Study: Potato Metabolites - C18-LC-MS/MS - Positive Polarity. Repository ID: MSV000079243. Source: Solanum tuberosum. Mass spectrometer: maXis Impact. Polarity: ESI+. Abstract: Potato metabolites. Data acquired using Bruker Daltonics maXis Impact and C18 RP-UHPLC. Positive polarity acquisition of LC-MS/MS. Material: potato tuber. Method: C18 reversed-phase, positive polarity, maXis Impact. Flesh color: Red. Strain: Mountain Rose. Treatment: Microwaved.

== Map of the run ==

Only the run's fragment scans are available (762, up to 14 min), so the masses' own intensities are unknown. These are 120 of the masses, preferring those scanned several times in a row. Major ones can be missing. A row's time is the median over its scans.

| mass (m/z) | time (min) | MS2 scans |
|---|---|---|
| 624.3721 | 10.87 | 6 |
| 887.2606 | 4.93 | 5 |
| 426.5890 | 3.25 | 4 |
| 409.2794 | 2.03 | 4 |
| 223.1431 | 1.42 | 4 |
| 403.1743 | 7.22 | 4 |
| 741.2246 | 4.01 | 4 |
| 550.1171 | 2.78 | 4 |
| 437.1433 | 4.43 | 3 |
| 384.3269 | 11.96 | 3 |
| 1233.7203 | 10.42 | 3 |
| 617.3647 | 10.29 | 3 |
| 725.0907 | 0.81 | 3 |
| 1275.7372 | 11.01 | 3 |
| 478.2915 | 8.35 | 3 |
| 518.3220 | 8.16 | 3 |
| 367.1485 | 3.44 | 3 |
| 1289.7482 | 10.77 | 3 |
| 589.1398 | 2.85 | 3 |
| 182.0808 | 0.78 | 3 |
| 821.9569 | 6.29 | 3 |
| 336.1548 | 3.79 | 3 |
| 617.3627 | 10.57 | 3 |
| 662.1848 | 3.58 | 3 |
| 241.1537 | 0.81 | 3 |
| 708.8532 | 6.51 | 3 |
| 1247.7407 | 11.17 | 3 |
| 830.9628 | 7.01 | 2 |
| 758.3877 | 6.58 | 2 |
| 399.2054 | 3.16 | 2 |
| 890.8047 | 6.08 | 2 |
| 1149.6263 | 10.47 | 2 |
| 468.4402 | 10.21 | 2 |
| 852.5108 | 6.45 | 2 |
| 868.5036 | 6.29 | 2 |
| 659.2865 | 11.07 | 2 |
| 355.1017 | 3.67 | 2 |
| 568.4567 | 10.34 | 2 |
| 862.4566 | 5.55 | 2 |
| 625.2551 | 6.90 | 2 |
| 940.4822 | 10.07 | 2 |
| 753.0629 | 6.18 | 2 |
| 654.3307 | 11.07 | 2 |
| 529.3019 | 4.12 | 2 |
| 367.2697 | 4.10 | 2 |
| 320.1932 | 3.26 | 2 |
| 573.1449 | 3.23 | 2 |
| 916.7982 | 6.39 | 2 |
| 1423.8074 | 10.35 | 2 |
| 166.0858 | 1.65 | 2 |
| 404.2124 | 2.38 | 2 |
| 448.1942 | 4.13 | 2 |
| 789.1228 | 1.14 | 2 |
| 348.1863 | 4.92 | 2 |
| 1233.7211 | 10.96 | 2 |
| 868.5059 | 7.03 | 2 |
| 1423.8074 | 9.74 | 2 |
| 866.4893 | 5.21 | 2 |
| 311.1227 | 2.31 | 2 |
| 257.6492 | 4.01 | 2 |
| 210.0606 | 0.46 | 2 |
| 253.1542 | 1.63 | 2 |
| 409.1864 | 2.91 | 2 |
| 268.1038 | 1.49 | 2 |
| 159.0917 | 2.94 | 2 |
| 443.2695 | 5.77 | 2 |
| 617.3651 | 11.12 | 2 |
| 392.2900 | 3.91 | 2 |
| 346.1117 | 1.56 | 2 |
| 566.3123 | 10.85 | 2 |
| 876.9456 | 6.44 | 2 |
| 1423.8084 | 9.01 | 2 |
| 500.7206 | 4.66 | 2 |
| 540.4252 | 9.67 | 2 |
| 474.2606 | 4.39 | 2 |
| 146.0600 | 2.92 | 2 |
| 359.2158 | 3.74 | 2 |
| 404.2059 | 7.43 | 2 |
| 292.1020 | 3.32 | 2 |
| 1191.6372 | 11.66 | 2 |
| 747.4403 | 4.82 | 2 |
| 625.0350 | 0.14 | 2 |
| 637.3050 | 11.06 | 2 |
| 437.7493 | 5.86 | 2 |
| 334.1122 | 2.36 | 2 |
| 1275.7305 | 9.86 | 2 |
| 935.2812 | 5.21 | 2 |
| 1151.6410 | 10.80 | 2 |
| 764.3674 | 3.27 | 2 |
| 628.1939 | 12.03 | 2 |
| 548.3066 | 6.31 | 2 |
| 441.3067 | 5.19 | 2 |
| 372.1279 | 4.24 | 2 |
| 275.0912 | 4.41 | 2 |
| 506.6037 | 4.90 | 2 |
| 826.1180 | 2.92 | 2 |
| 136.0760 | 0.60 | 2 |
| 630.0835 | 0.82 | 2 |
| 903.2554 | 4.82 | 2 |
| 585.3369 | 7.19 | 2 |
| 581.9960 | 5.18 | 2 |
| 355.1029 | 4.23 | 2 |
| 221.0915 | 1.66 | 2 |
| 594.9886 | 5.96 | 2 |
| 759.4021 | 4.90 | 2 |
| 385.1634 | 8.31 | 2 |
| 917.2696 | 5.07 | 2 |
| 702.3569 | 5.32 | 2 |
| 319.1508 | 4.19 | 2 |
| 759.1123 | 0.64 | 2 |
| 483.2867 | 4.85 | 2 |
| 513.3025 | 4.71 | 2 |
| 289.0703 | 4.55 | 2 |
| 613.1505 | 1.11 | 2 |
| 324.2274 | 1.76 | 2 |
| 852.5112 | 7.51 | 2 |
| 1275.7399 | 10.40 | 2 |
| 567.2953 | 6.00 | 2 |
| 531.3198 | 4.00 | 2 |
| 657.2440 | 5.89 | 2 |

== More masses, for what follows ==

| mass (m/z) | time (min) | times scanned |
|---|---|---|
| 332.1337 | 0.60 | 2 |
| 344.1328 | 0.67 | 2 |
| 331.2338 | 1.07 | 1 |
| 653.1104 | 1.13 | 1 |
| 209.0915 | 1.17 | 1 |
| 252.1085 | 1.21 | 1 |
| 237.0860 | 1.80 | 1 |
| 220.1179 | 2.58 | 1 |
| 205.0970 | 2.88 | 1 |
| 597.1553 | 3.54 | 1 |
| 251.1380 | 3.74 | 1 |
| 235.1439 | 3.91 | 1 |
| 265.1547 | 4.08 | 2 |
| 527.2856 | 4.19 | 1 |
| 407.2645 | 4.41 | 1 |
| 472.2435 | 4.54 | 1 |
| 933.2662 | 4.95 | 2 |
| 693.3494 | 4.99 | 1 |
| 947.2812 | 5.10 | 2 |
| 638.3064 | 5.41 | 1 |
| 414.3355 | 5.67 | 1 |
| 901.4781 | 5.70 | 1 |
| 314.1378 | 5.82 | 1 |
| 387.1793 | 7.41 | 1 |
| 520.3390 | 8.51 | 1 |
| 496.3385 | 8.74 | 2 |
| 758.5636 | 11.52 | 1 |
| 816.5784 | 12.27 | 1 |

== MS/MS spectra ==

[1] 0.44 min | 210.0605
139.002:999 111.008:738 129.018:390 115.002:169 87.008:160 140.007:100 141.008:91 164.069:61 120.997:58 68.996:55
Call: [M+NH4]+ of C6H8O7, probably Citric acid, O=C(O)CC(O)(CC(=O)O)C(=O)O. Confidence 0.77. Likely class: Carboxylic acids and derivatives.
Fragment ions:
  129.018 = C5H5O4+
  115.002 = C4H3O4+
  111.008 = C5H3O3+
  87.008 = C3H3O3+
Structure candidates for C6H8O7 [M+NH4]+, most likely first:
  Citric acid, O=C(O)CC(O)(CC(=O)O)C(=O)O: 77%
  none of these: 23%

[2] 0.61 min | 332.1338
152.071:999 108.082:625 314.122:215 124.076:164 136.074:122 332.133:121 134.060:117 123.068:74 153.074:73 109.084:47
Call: Tentatively Pyridoxine + O-Hex, Cc1ncc(COC2OC(CO)C(O)C(O)C2O)c(CO)c1O or a related isomer (C14H21NO8, [M+H]+). Confidence 0.67. Likely class: Pyridines and derivatives.
Fragment ions:
  332.133 = precursor
  314.122 = C14H20NO7+ (H2O lost)
  152.071 = C8H10NO2+
  134.060 = C8H8NO+
  124.076 = C7H10NO+
  108.082 = C7H10N+
Structure candidates for C14H21NO8 [M+H]+, most likely first:
  Pyridoxine + O-Hex, Cc1ncc(COC2OC(CO)C(O)C(O)C2O)c(CO)c1O: 24%
  Cc1ncc(COCC2OC(O)C(O)C(O)C2O)c(CO)c1O: 6%
  Cc1ncc(COC2(CO)OC(CO)C(O)C2O)c(CO)c1O: 4%
  none of these: 66%

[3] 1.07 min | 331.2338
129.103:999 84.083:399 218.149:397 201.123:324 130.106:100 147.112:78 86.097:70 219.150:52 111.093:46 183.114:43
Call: Tentatively Lys-Leu-Ala, CC(C)CC(NC(=O)C(N)CCCCN)C(=O)NC(C)C(=O)O or a related isomer (C15H30N4O4, [M+H]+). Confidence 0.51.
Fragment ions:
  218.149 = C9H20N3O3+
  201.123 = C9H17N2O3+
  183.114 = C9H15N2O2+
  147.112 = C6H15N2O2+
  111.093 = C6H11N2+
  86.097 = C5H12N+

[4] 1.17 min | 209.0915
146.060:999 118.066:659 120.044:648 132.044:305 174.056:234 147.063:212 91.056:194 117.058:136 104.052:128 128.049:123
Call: Level 2: Kynurenine | C10H12N2O3 | [M+H]+ | Nc1ccccc1C(=O)CC(N)C(=O)O. Compound class: Organic oxygen compounds / Organooxygen compounds.
Fragment ions:
  174.056 = C10H8NO2+ (H2O + NH3 lost)
  146.060 = C9H8NO+ (CH5NO2 lost)
  132.044 = C8H6NO+ (C2H7NO2 lost)
  128.049 = C9H6N+
  120.044 = C7H6NO+ (piece *C(=O)c1ccccc1N)
  118.066 = C8H8N+ (C2H5NO3 lost)
  91.056 = C7H7+

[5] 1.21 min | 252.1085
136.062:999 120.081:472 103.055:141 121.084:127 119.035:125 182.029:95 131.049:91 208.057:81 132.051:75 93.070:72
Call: Likely Deoxyadenosine, Nc1ncnc2c1ncn2C1CC(O)C(CO)O1 or a close isomer (C10H13N5O3, [M+H]+). Confidence 0.82.
Fragment ions:
  136.062 = C5H6N5+
  120.081 = C8H10N+
  119.035 = C5H3N4+
  93.070 = C7H9+
Structure candidates for C10H13N5O3 [M+H]+, most likely first:
  Deoxyadenosine, Nc1ncnc2c1ncn2C1CC(O)C(CO)O1: 26%
  5'-deoxyadenosine, CC1OC(n2cnc3c(N)ncnc32)C(O)C1O: 10%
  cordycepin, Nc1ncnc2c1ncn2C1OC(CO)CC1O: 5%
  none of these: 59%

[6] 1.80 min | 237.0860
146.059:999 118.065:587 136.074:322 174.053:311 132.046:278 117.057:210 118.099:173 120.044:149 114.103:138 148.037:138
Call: Tentatively Formylkynurenine, NC(CC(=O)c1ccccc1NC=O)C(=O)O (C11H12N2O4, [M+H]+). Confidence 0.56.
Fragment ions:
  146.059 = C9H8NO+ (C2H5NO3 lost)
  132.046 = C8H6NO+
  120.044 = C7H6NO+
  118.065 = C8H8N+
Structure candidates for C11H12N2O4 [M+H]+, most likely first:
  Formylkynurenine, NC(CC(=O)c1ccccc1NC=O)C(=O)O: 56%
  none of these: 44%

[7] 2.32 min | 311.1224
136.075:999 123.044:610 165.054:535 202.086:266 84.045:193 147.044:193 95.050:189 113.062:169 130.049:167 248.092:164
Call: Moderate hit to Glutamyltyrosine, C(Cc1ccc(O)cc1)(N=C(O)CCC(N)C(=O)O)C(=O)O; C14H18N2O6 as [M+H]+. The formula is firmer than the structure. Class: Organic acids and derivatives > Carboxylic acids and derivatives.
Fragment ions:
  248.092 = C13H14NO4+ (CH5NO2 lost)
  202.086 = C12H12NO2+
  165.054 = C9H9O3+
  147.044 = C9H7O2+
  136.075 = C8H10NO+
  130.049 = C5H8NO3+
  123.044 = C7H7O2+
  95.050 = C6H7O+
  84.045 = C4H6NO+

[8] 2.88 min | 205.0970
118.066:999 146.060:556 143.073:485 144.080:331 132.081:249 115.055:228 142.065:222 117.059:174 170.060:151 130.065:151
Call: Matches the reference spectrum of Tryptophan. Formula C11H12N2O2, ion [M+H]+, structure c1ccc2[nH]cc(CC(N)C(=O)O)c2c1. Class: Organoheterocyclic compounds > Indoles and derivatives.
Fragment ions:
  170.060 = C11H8NO+ (H2O + NH3 lost)
  146.060 = C9H8NO+ (C2H5NO lost)
  144.080 = C10H10N+ (CH3NO2 lost)
  142.065 = C10H8N+ (CH5NO2 lost)
  132.081 = C9H10N+ (piece *Cc1c[nH]c2ccccc12)
  130.065 = C9H8N+ indolylmethyl (quinolinium)
  118.066 = C8H8N+ (piece *c1c[nH]c2ccccc12)
  115.055 = C9H7+ (C2H6N2O2 lost)

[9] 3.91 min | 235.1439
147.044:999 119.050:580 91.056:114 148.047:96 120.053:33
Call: Level 2: Coumaroyl putrescin | C13H18N2O2 | [M+H]+ | c1cc(O)ccc1C=CC(=O)NCCCCN. Belongs to Cinnamic acids and derivatives.
Fragment ions:
  147.044 = C9H7O2+ coumaroyl acylium
  119.050 = C8H7O+ (piece *C=Cc1ccc(O)cc1)
  91.056 = C7H7+ benzyl/tropylium

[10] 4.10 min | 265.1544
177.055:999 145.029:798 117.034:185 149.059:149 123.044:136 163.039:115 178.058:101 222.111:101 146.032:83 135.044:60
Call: Tentative: Feruloylputrescine (C14H20N2O3, [M+H]+), COc1cc(C=CC(=O)NCCCCN)ccc1O, or a close isomer. Class: Phenylpropanoids and polyketides / Cinnamic acids and derivatives.
Fragment ions:
  177.055 = C10H9O3+ (C4H12N2 lost)
  149.059 = C9H9O2+
  145.029 = C9H5O2+
  135.044 = C8H7O2+
  117.034 = C8H5O+

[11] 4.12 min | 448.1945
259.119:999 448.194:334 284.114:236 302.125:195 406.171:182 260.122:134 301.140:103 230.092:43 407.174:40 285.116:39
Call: Tentatively NC1=NC2NCC(CNc3ccc(C(=O)NC(CCC(=O)O)C(=O)O)cc3)NC2C(=O)N1 (C19H25N7O6, [M+H]+). Confidence 0.59. Likely class: Carboxylic acids and derivatives.
Fragment ions:
  448.194 = precursor
  406.171 = C18H24N5O6+ (CH2N2 lost)
  302.125 = C14H16N5O3+
  230.092 = C12H12N3O2+
Structure candidates for C19H25N7O6 [M+H]+, most likely first:
  NC1=NC2NCC(CNc3ccc(C(=O)NC(CCC(=O)O)C(=O)O)cc3)NC2C(=O)N1: 59%
  none of these: 41%

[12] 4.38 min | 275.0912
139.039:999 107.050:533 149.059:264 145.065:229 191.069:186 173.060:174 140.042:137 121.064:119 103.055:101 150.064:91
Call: Formula C15H14O5, ion [M+H]+. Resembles Afzelechin (Oc1ccc(C2Oc3cc(O)cc(O)c3CC2O)cc1) but not peak for peak; possibly an isomer. Belongs to Phenylpropanoids and polyketides / Flavonoids.
Fragment ions:
  191.069 = C11H11O3+ (C4H4O2 lost)
  173.060 = C11H9O2+
  149.059 = C9H9O2+
  145.065 = C10H9O+
  139.039 = C7H7O3+
  121.064 = C8H9O+
  107.050 = C7H7O+
  103.055 = C8H7+

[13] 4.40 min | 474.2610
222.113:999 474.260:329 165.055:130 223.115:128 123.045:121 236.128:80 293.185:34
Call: [M+H]+ of C25H35N3O6, probably Di-dihydrocaffeoyl spermidine, O=C(CCc1ccc(O)c(O)c1)NCCCCNCCCNC(=O)CCc1ccc(O)c(O)c1. Confidence 0.81. Likely class: Phenols.
Fragment ions:
  474.260 = precursor
  236.128 = C13H18NO3+ (piece *CCCCNC(=O)CCc1ccc(O)c(O)c1)
  222.113 = C12H16NO3+ (piece *CCCNC(=O)CCc1ccc(O)c(O)c1)
  165.055 = C9H9O3+ (piece *C(=O)CCc1ccc(O)c(O)c1)
  123.045 = C7H7O2+ (piece *Cc1ccc(O)c(O)c1)
Structure candidates for C25H35N3O6 [M+H]+, most likely first:
  Di-dihydrocaffeoyl spermidine, O=C(CCc1ccc(O)c(O)c1)NCCCCNCCCNC(=O)CCc1ccc(O)c(O)c1: 81%
  NCCCCN(CCCNC(=O)CCc1ccc(O)c(O)c1)C(=O)CCc1ccc(O)c(O)c1: 6%
  NCCCNCCCCN(C(=O)CCc1ccc(O)c(O)c1)C(=O)CCc1ccc(O)c(O)c1: 3%
  NCCCN(CCCCNC(=O)CCc1ccc(O)c(O)c1)C(=O)CCc1ccc(O)c(O)c1: 3%
  none of these: 7%

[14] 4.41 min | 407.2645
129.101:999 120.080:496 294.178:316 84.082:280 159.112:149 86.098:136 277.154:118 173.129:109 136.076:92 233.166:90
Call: Tentatively isoleucylphenylalanyllysine, CCC(C)C(N)C(=O)NC(Cc1ccccc1)C(=O)NC(CCCCN)C(=O)O or a related isomer (C21H34N4O4, [M+H]+). Confidence 0.52. Likely class: Polypeptides.
Fragment ions:
  277.154 = C15H21N2O3+
  233.166 = C14H21N2O+
  173.129 = C8H17N2O2+
  159.112 = C7H15N2O2+
  136.076 = C8H10NO+
  120.080 = C8H10N+
  86.098 = C5H12N+
  84.082 = C5H10N+

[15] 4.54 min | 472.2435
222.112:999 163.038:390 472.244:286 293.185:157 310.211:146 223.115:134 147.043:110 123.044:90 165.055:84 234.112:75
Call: Tentatively O=C(C=Cc1ccc(O)c(O)c1)NCCCCNCCCNC(=O)CCc1ccc(O)c(O)c1 (C25H33N3O6, [M+H]+). Confidence 0.60. Likely class: Phenols.
Fragment ions:
  472.244 = precursor
  310.211 = C16H28N3O3+
  293.185 = C16H25N2O3+
  234.112 = C13H16NO3+
  222.112 = C12H16NO3+
  165.055 = C9H9O3+
  163.038 = C9H7O3+
  147.043 = C9H7O2+
  123.044 = C7H7O2+
Structure candidates for C25H33N3O6 [M+H]+, most likely first:
  O=C(C=Cc1ccc(O)c(O)c1)NCCCCNCCCNC(=O)CCc1ccc(O)c(O)c1: 60%
  none of these: 40%

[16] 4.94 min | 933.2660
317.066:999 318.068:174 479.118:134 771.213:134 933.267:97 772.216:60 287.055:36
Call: Putatively Petunidin-3-coumaroyl rutinoside-5-glucoside (C43H49O23, [M]+): COc1cc(-c2[o+]c3cc(O)cc(OC4OC(CO)C(O)C(O)C4O)c3cc2OC2OC(COC3OC(C)C(OC(=O)C=Cc4ccc(O)cc4)C(O)C3O)C(O)C(O)C2O)cc(O)c1O A positional isomer or stereoisomer could give the same spectrum. Class: Phenylpropanoids and polyketides / Flavonoids.
Fragment ions:
  933.267 = precursor
  771.213 = C37H39O18+
  479.118 = C22H23O12+
  317.066 = C16H13O7+

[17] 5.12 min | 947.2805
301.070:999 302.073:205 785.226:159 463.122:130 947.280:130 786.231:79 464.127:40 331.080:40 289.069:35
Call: Tentatively COc1cc(C=CC(=O)OC2C(C)OC(OCC3OC(Oc4cc5c(OC6OC(CO)C(O)C(O)C6O)cc(O)cc5[o+]c4-c4ccc(O)c(OC)c4)C(O)C(O)C3O)C(O)C2O)ccc1O or a related isomer (C44H51O23, [M]+). Confidence 0.53. Likely class: Flavonoids.
Fragment ions:
  947.280 = precursor
  785.226 = C38H41O18+
  331.080 = C17H15O7+
  301.070 = C16H13O6+
Structure candidates for C44H51O23 [M]+, most likely first:
  COc1cc(C=CC(=O)OC2C(C)OC(OCC3OC(Oc4cc5c(OC6OC(CO)C(O)C(O)C6O)cc(O)cc5[o+]c4-c4ccc(O)c(OC)c4)C(O)C(O)C3O)C(O)C2O)ccc1O: 16%
  none of these: 84%

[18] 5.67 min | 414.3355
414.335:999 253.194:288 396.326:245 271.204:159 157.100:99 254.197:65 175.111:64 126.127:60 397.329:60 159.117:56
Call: Level 3: C27H43NO2 | [M+H]+ | Solasodine or isomer | CC1CCC2(NC1)OC1CC3C4CC=C5CC(O)CCC5(C)C4CCC3(C)C1C2C. Compound class: Lipids and lipid-like molecules > Steroids and steroid derivatives.
Fragment ions:
  414.335 = precursor
  396.326 = C27H42NO+ (H2O lost)
  271.204 = C19H27O+
  253.194 = C19H25+
  175.111 = C12H15O+
  159.117 = C12H15+
  157.100 = C12H13+
  126.127 = C8H16N+

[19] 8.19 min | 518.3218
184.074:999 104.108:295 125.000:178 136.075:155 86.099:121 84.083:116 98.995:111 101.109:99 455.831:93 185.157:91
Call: lysophosphatidylcholine; LPC 18:3; C26H48NO7P; [M+H]+.
Fragment ions:
  184.074 = C5H15NO4P+
  136.075 = C8H10NO+
  125.000 = C2H6O4P+
  104.108 = C5H14NO+

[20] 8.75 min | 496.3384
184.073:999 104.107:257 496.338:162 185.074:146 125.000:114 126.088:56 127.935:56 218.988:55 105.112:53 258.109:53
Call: LPC 16:0, C24H50NO7P, [M+H]+; lysophosphatidylcholine by its class-specific fragments.
Fragment ions:
  496.338 = precursor
  258.109 = C8H21NO6P+
  184.073 = C5H15NO4P+
  125.000 = C2H6O4P+
  104.107 = C5H14NO+

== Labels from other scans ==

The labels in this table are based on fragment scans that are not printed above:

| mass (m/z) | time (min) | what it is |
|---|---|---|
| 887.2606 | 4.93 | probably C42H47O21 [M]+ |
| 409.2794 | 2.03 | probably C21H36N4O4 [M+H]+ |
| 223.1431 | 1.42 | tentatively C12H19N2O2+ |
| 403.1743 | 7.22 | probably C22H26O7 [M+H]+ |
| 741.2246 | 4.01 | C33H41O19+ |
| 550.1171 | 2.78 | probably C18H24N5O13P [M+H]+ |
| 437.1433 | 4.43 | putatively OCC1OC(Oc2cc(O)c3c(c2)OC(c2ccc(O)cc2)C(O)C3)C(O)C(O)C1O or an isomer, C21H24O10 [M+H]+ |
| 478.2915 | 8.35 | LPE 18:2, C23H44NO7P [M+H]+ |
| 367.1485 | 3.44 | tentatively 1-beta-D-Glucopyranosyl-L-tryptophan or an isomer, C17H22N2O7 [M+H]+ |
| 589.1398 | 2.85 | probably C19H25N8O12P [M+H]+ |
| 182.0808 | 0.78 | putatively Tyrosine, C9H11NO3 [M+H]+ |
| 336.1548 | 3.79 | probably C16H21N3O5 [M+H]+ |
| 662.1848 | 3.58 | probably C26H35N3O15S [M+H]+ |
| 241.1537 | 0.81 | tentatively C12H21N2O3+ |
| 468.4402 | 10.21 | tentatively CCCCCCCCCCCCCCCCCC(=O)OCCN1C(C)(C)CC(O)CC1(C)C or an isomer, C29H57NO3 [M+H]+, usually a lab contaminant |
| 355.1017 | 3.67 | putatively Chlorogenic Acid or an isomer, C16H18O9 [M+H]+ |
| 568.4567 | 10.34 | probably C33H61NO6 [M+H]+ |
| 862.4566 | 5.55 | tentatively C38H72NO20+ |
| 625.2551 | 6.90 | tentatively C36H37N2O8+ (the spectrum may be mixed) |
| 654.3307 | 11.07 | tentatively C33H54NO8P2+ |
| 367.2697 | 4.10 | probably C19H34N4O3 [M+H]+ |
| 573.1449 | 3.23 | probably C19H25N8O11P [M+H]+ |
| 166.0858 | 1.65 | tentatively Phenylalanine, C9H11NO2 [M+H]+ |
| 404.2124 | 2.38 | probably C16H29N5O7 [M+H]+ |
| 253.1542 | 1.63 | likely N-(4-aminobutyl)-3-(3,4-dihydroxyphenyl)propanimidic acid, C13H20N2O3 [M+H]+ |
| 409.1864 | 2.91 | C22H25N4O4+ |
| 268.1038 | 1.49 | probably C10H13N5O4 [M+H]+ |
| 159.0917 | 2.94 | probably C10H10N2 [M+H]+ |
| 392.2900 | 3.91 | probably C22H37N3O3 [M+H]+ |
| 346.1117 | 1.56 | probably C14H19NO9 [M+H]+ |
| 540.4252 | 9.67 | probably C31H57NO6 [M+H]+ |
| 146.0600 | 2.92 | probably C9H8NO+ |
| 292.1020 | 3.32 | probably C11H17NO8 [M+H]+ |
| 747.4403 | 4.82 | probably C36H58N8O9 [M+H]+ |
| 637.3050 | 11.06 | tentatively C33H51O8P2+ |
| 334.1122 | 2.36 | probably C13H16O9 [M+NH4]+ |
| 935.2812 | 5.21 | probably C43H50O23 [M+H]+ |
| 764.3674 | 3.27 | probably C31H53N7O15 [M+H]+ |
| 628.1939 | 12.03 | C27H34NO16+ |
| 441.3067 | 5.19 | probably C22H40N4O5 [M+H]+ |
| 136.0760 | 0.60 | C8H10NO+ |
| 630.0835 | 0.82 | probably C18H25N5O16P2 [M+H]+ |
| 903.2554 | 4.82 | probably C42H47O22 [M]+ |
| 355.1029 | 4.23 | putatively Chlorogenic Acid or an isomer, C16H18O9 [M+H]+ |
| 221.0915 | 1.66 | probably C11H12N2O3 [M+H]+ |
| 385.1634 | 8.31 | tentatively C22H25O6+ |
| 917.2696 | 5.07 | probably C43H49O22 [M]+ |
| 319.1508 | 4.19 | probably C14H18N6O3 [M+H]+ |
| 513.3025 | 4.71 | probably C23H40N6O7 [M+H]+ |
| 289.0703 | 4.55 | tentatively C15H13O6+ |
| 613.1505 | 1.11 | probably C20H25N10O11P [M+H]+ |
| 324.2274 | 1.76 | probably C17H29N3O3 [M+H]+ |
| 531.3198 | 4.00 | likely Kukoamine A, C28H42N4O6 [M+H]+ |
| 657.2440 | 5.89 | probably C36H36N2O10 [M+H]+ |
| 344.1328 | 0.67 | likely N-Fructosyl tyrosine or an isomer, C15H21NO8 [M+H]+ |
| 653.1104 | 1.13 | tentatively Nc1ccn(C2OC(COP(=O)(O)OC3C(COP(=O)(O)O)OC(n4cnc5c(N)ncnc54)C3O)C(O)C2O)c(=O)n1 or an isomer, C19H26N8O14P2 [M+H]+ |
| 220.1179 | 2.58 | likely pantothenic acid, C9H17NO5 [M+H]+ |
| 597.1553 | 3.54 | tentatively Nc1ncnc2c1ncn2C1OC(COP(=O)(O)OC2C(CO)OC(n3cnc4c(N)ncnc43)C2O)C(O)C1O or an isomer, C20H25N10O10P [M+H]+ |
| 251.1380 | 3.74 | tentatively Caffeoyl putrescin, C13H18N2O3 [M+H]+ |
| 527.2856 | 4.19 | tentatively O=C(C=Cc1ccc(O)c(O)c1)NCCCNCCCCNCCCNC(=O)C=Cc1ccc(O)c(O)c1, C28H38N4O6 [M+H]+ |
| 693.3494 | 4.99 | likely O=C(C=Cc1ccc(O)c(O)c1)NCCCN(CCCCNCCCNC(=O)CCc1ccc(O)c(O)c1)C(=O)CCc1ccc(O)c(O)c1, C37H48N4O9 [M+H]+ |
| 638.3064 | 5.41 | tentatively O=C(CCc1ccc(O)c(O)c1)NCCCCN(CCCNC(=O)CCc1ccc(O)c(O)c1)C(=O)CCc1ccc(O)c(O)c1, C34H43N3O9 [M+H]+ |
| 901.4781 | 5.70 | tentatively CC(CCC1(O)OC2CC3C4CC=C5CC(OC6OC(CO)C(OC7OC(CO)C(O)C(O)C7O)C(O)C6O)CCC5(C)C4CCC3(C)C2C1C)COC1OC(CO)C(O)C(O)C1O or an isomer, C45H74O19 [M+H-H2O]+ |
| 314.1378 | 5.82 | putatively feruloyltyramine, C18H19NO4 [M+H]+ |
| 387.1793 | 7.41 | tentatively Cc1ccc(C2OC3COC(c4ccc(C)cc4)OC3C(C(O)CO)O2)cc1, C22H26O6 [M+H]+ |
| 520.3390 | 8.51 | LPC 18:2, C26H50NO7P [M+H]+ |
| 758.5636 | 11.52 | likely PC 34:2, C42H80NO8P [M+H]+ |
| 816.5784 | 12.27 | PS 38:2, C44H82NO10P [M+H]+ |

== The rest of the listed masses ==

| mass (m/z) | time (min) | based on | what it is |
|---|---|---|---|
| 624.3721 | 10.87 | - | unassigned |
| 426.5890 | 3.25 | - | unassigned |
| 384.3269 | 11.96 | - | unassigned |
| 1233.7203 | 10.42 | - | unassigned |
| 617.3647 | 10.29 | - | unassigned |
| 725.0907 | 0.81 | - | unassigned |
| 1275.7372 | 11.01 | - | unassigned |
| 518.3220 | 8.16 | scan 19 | LPC 18:3, C26H48NO7P [M+H]+ |
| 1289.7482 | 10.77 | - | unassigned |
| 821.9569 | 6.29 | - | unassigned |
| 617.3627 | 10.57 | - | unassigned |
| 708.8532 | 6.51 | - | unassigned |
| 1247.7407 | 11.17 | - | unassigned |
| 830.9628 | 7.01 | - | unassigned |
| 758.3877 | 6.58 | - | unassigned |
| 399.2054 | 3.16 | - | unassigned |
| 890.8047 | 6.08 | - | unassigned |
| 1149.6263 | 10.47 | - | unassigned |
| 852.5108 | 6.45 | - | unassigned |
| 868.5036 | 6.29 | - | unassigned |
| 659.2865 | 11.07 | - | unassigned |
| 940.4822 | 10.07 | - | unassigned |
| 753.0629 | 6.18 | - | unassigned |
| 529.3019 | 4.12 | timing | probably [2M+H]+ of the molecule that gives 265.1547 (tentatively Feruloylputrescine or an isomer) |
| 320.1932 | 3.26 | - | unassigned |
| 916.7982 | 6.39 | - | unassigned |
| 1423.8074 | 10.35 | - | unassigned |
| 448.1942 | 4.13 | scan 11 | tentatively NC1=NC2NCC(CNc3ccc(C(=O)NC(CCC(=O)O)C(=O)O)cc3)NC2C(=O)N1, C19H25N7O6 [M+H]+ |
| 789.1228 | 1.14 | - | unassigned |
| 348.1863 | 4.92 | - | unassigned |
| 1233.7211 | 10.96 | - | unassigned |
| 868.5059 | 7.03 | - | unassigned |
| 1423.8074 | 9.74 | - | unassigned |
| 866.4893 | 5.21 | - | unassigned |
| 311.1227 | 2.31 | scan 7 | tentatively Glutamyltyrosine or an isomer, C14H18N2O6 [M+H]+ |
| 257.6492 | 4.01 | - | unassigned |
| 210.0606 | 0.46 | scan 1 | likely Citric acid, C6H8O7 [M+NH4]+ |
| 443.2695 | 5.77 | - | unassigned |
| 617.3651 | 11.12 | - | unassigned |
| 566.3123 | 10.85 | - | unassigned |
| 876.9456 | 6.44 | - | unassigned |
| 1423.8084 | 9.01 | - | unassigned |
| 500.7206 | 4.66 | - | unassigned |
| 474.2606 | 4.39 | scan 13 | likely Di-dihydrocaffeoyl spermidine, C25H35N3O6 [M+H]+ |
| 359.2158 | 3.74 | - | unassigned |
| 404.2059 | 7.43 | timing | probably [M+NH4]+ of the molecule that gives 387.1793 (C22H26O6) |
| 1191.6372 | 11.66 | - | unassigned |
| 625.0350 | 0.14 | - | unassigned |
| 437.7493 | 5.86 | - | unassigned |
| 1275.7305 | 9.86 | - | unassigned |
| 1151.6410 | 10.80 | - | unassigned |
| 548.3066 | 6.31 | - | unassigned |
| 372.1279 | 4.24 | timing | probably [M+NH4]+ of the molecule that gives 355.1029 (putatively Chlorogenic Acid or an isomer) |
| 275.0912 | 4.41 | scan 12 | tentatively Afzelechin or an isomer, C15H14O5 [M+H]+ |
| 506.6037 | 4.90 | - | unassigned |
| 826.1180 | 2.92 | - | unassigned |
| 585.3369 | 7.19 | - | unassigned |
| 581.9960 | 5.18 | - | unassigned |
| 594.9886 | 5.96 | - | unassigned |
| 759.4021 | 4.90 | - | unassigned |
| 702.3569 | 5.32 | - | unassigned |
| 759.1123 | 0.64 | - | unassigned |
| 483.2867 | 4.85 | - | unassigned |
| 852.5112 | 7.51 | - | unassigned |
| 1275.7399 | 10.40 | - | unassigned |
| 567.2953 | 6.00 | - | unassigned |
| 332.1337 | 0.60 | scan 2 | tentatively Pyridoxine + O-Hex or an isomer, C14H21NO8 [M+H]+ |
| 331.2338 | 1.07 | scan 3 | tentatively Lys-Leu-Ala or an isomer, C15H30N4O4 [M+H]+ |
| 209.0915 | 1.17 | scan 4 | putatively Kynurenine, C10H12N2O3 [M+H]+ |
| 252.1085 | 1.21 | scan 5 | likely Deoxyadenosine or an isomer, C10H13N5O3 [M+H]+ |
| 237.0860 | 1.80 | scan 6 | tentatively Formylkynurenine, C11H12N2O4 [M+H]+ |
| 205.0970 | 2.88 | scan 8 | putatively Tryptophan, C11H12N2O2 [M+H]+ |
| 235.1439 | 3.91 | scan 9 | putatively Coumaroyl putrescin, C13H18N2O2 [M+H]+ |
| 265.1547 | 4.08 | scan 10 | tentatively Feruloylputrescine or an isomer, C14H20N2O3 [M+H]+ |
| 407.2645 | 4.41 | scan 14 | tentatively isoleucylphenylalanyllysine or an isomer, C21H34N4O4 [M+H]+ |
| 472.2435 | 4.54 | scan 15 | tentatively O=C(C=Cc1ccc(O)c(O)c1)NCCCCNCCCNC(=O)CCc1ccc(O)c(O)c1, C25H33N3O6 [M+H]+ |
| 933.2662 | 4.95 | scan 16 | putatively Petunidin-3-coumaroyl rutinoside-5-glucoside or an isomer, C43H49O23 [M]+ |
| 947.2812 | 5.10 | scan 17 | tentatively COc1cc(C=CC(=O)OC2C(C)OC(OCC3OC(Oc4cc5c(OC6OC(CO)C(O)C(O)C6O)cc(O)cc5[o+]c4-c4ccc(O)c(OC)c4)C(O)C(O)C3O)C(O)C2O)ccc1O or an isomer, C44H51O23 [M]+ |
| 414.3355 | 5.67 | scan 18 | tentatively Solasodine or an isomer, C27H43NO2 [M+H]+ |
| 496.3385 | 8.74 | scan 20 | LPC 16:0, C24H50NO7P [M+H]+ |

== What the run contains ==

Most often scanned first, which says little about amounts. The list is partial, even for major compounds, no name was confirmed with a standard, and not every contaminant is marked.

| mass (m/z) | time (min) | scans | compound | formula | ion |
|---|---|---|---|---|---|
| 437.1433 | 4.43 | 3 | putatively OCC1OC(Oc2cc(O)c3c(c2)OC(c2ccc(O)cc2)C(O)C3)C(O)C(O)C1O or an isomer | C21H24O10 | [M+H]+ |
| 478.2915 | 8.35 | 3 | LPE 18:2 | C23H44NO7P | [M+H]+ |
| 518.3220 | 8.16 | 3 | LPC 18:3 | C26H48NO7P | [M+H]+ |
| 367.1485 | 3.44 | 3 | tentatively 1-beta-D-Glucopyranosyl-L-tryptophan or an isomer | C17H22N2O7 | [M+H]+ |
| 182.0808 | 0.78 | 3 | putatively Tyrosine | C9H11NO3 | [M+H]+ |
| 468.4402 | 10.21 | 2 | tentatively CCCCCCCCCCCCCCCCCC(=O)OCCN1C(C)(C)CC(O)CC1(C)C or an isomer, usually a lab contaminant | C29H57NO3 | [M+H]+ |
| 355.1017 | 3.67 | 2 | putatively Chlorogenic Acid or an isomer | C16H18O9 | [M+H]+ |
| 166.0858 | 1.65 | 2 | tentatively Phenylalanine | C9H11NO2 | [M+H]+ |
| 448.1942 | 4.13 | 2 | tentatively NC1=NC2NCC(CNc3ccc(C(=O)NC(CCC(=O)O)C(=O)O)cc3)NC2C(=O)N1 | C19H25N7O6 | [M+H]+ |
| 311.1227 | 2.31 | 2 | tentatively Glutamyltyrosine or an isomer | C14H18N2O6 | [M+H]+ |
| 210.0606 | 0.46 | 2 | likely Citric acid | C6H8O7 | [M+NH4]+ |
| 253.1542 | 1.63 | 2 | likely N-(4-aminobutyl)-3-(3,4-dihydroxyphenyl)propanimidic acid | C13H20N2O3 | [M+H]+ |
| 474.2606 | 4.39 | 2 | likely Di-dihydrocaffeoyl spermidine | C25H35N3O6 | [M+H]+ |
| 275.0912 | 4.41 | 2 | tentatively Afzelechin or an isomer | C15H14O5 | [M+H]+ |
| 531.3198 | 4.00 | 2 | likely Kukoamine A | C28H42N4O6 | [M+H]+ |
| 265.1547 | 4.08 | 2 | tentatively Feruloylputrescine or an isomer | C14H20N2O3 | [M+H]+ |
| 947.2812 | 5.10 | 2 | tentatively COc1cc(C=CC(=O)OC2C(C)OC(OCC3OC(Oc4cc5c(OC6OC(CO)C(O)C(O)C6O)cc(O)cc5[o+]c4-c4ccc(O)c(OC)c4)C(O)C(O)C3O)C(O)C2O)ccc1O or an isomer | C44H51O23 | [M]+ |
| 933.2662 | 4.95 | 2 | putatively Petunidin-3-coumaroyl rutinoside-5-glucoside or an isomer | C43H49O23 | [M]+ |
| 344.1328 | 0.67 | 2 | likely N-Fructosyl tyrosine or an isomer | C15H21NO8 | [M+H]+ |
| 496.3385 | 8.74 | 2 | LPC 16:0 | C24H50NO7P | [M+H]+ |
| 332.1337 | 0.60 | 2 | tentatively Pyridoxine + O-Hex or an isomer | C14H21NO8 | [M+H]+ |
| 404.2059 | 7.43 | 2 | tentatively Cc1ccc(C2OC3COC(c4ccc(C)cc4)OC3C(C(O)CO)O2)cc1 | C22H26O6 | probably [M+NH4]+ |
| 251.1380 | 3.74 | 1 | tentatively Caffeoyl putrescin | C13H18N2O3 | [M+H]+ |
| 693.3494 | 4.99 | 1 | likely O=C(C=Cc1ccc(O)c(O)c1)NCCCN(CCCCNCCCNC(=O)CCc1ccc(O)c(O)c1)C(=O)CCc1ccc(O)c(O)c1 | C37H48N4O9 | [M+H]+ |
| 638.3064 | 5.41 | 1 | tentatively O=C(CCc1ccc(O)c(O)c1)NCCCCN(CCCNC(=O)CCc1ccc(O)c(O)c1)C(=O)CCc1ccc(O)c(O)c1 | C34H43N3O9 | [M+H]+ |
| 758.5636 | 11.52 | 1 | likely PC 34:2 | C42H80NO8P | [M+H]+ |
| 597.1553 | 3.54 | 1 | tentatively Nc1ncnc2c1ncn2C1OC(COP(=O)(O)OC2C(CO)OC(n3cnc4c(N)ncnc43)C2O)C(O)C1O or an isomer | C20H25N10O10P | [M+H]+ |
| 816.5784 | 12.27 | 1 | PS 38:2 | C44H82NO10P | [M+H]+ |
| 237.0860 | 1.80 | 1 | tentatively Formylkynurenine | C11H12N2O4 | [M+H]+ |
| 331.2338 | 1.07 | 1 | tentatively Lys-Leu-Ala or an isomer | C15H30N4O4 | [M+H]+ |
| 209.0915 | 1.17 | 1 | putatively Kynurenine | C10H12N2O3 | [M+H]+ |
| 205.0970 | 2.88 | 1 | putatively Tryptophan | C11H12N2O2 | [M+H]+ |
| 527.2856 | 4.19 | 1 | tentatively O=C(C=Cc1ccc(O)c(O)c1)NCCCNCCCCNCCCNC(=O)C=Cc1ccc(O)c(O)c1 | C28H38N4O6 | [M+H]+ |
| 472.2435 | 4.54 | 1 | tentatively O=C(C=Cc1ccc(O)c(O)c1)NCCCCNCCCNC(=O)CCc1ccc(O)c(O)c1 | C25H33N3O6 | [M+H]+ |
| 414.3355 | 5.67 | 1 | tentatively Solasodine or an isomer | C27H43NO2 | [M+H]+ |
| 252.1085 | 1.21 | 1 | likely Deoxyadenosine or an isomer | C10H13N5O3 | [M+H]+ |
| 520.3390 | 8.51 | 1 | LPC 18:2 | C26H50NO7P | [M+H]+ |
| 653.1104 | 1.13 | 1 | tentatively Nc1ccn(C2OC(COP(=O)(O)OC3C(COP(=O)(O)O)OC(n4cnc5c(N)ncnc54)C3O)C(O)C2O)c(=O)n1 or an isomer | C19H26N8O14P2 | [M+H]+ |
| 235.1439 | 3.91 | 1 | putatively Coumaroyl putrescin | C13H18N2O2 | [M+H]+ |
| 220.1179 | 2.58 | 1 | likely pantothenic acid | C9H17NO5 | [M+H]+ |
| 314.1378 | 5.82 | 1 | putatively feruloyltyramine | C18H19NO4 | [M+H]+ |
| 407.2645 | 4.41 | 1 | tentatively isoleucylphenylalanyllysine or an isomer | C21H34N4O4 | [M+H]+ |
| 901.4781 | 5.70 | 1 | tentatively CC(CCC1(O)OC2CC3C4CC=C5CC(OC6OC(CO)C(OC7OC(CO)C(O)C(O)C7O)C(O)C6O)CCC5(C)C4CCC3(C)C2C1C)COC1OC(CO)C(O)C(O)C1O or an isomer | C45H74O19 | [M+H-H2O]+ |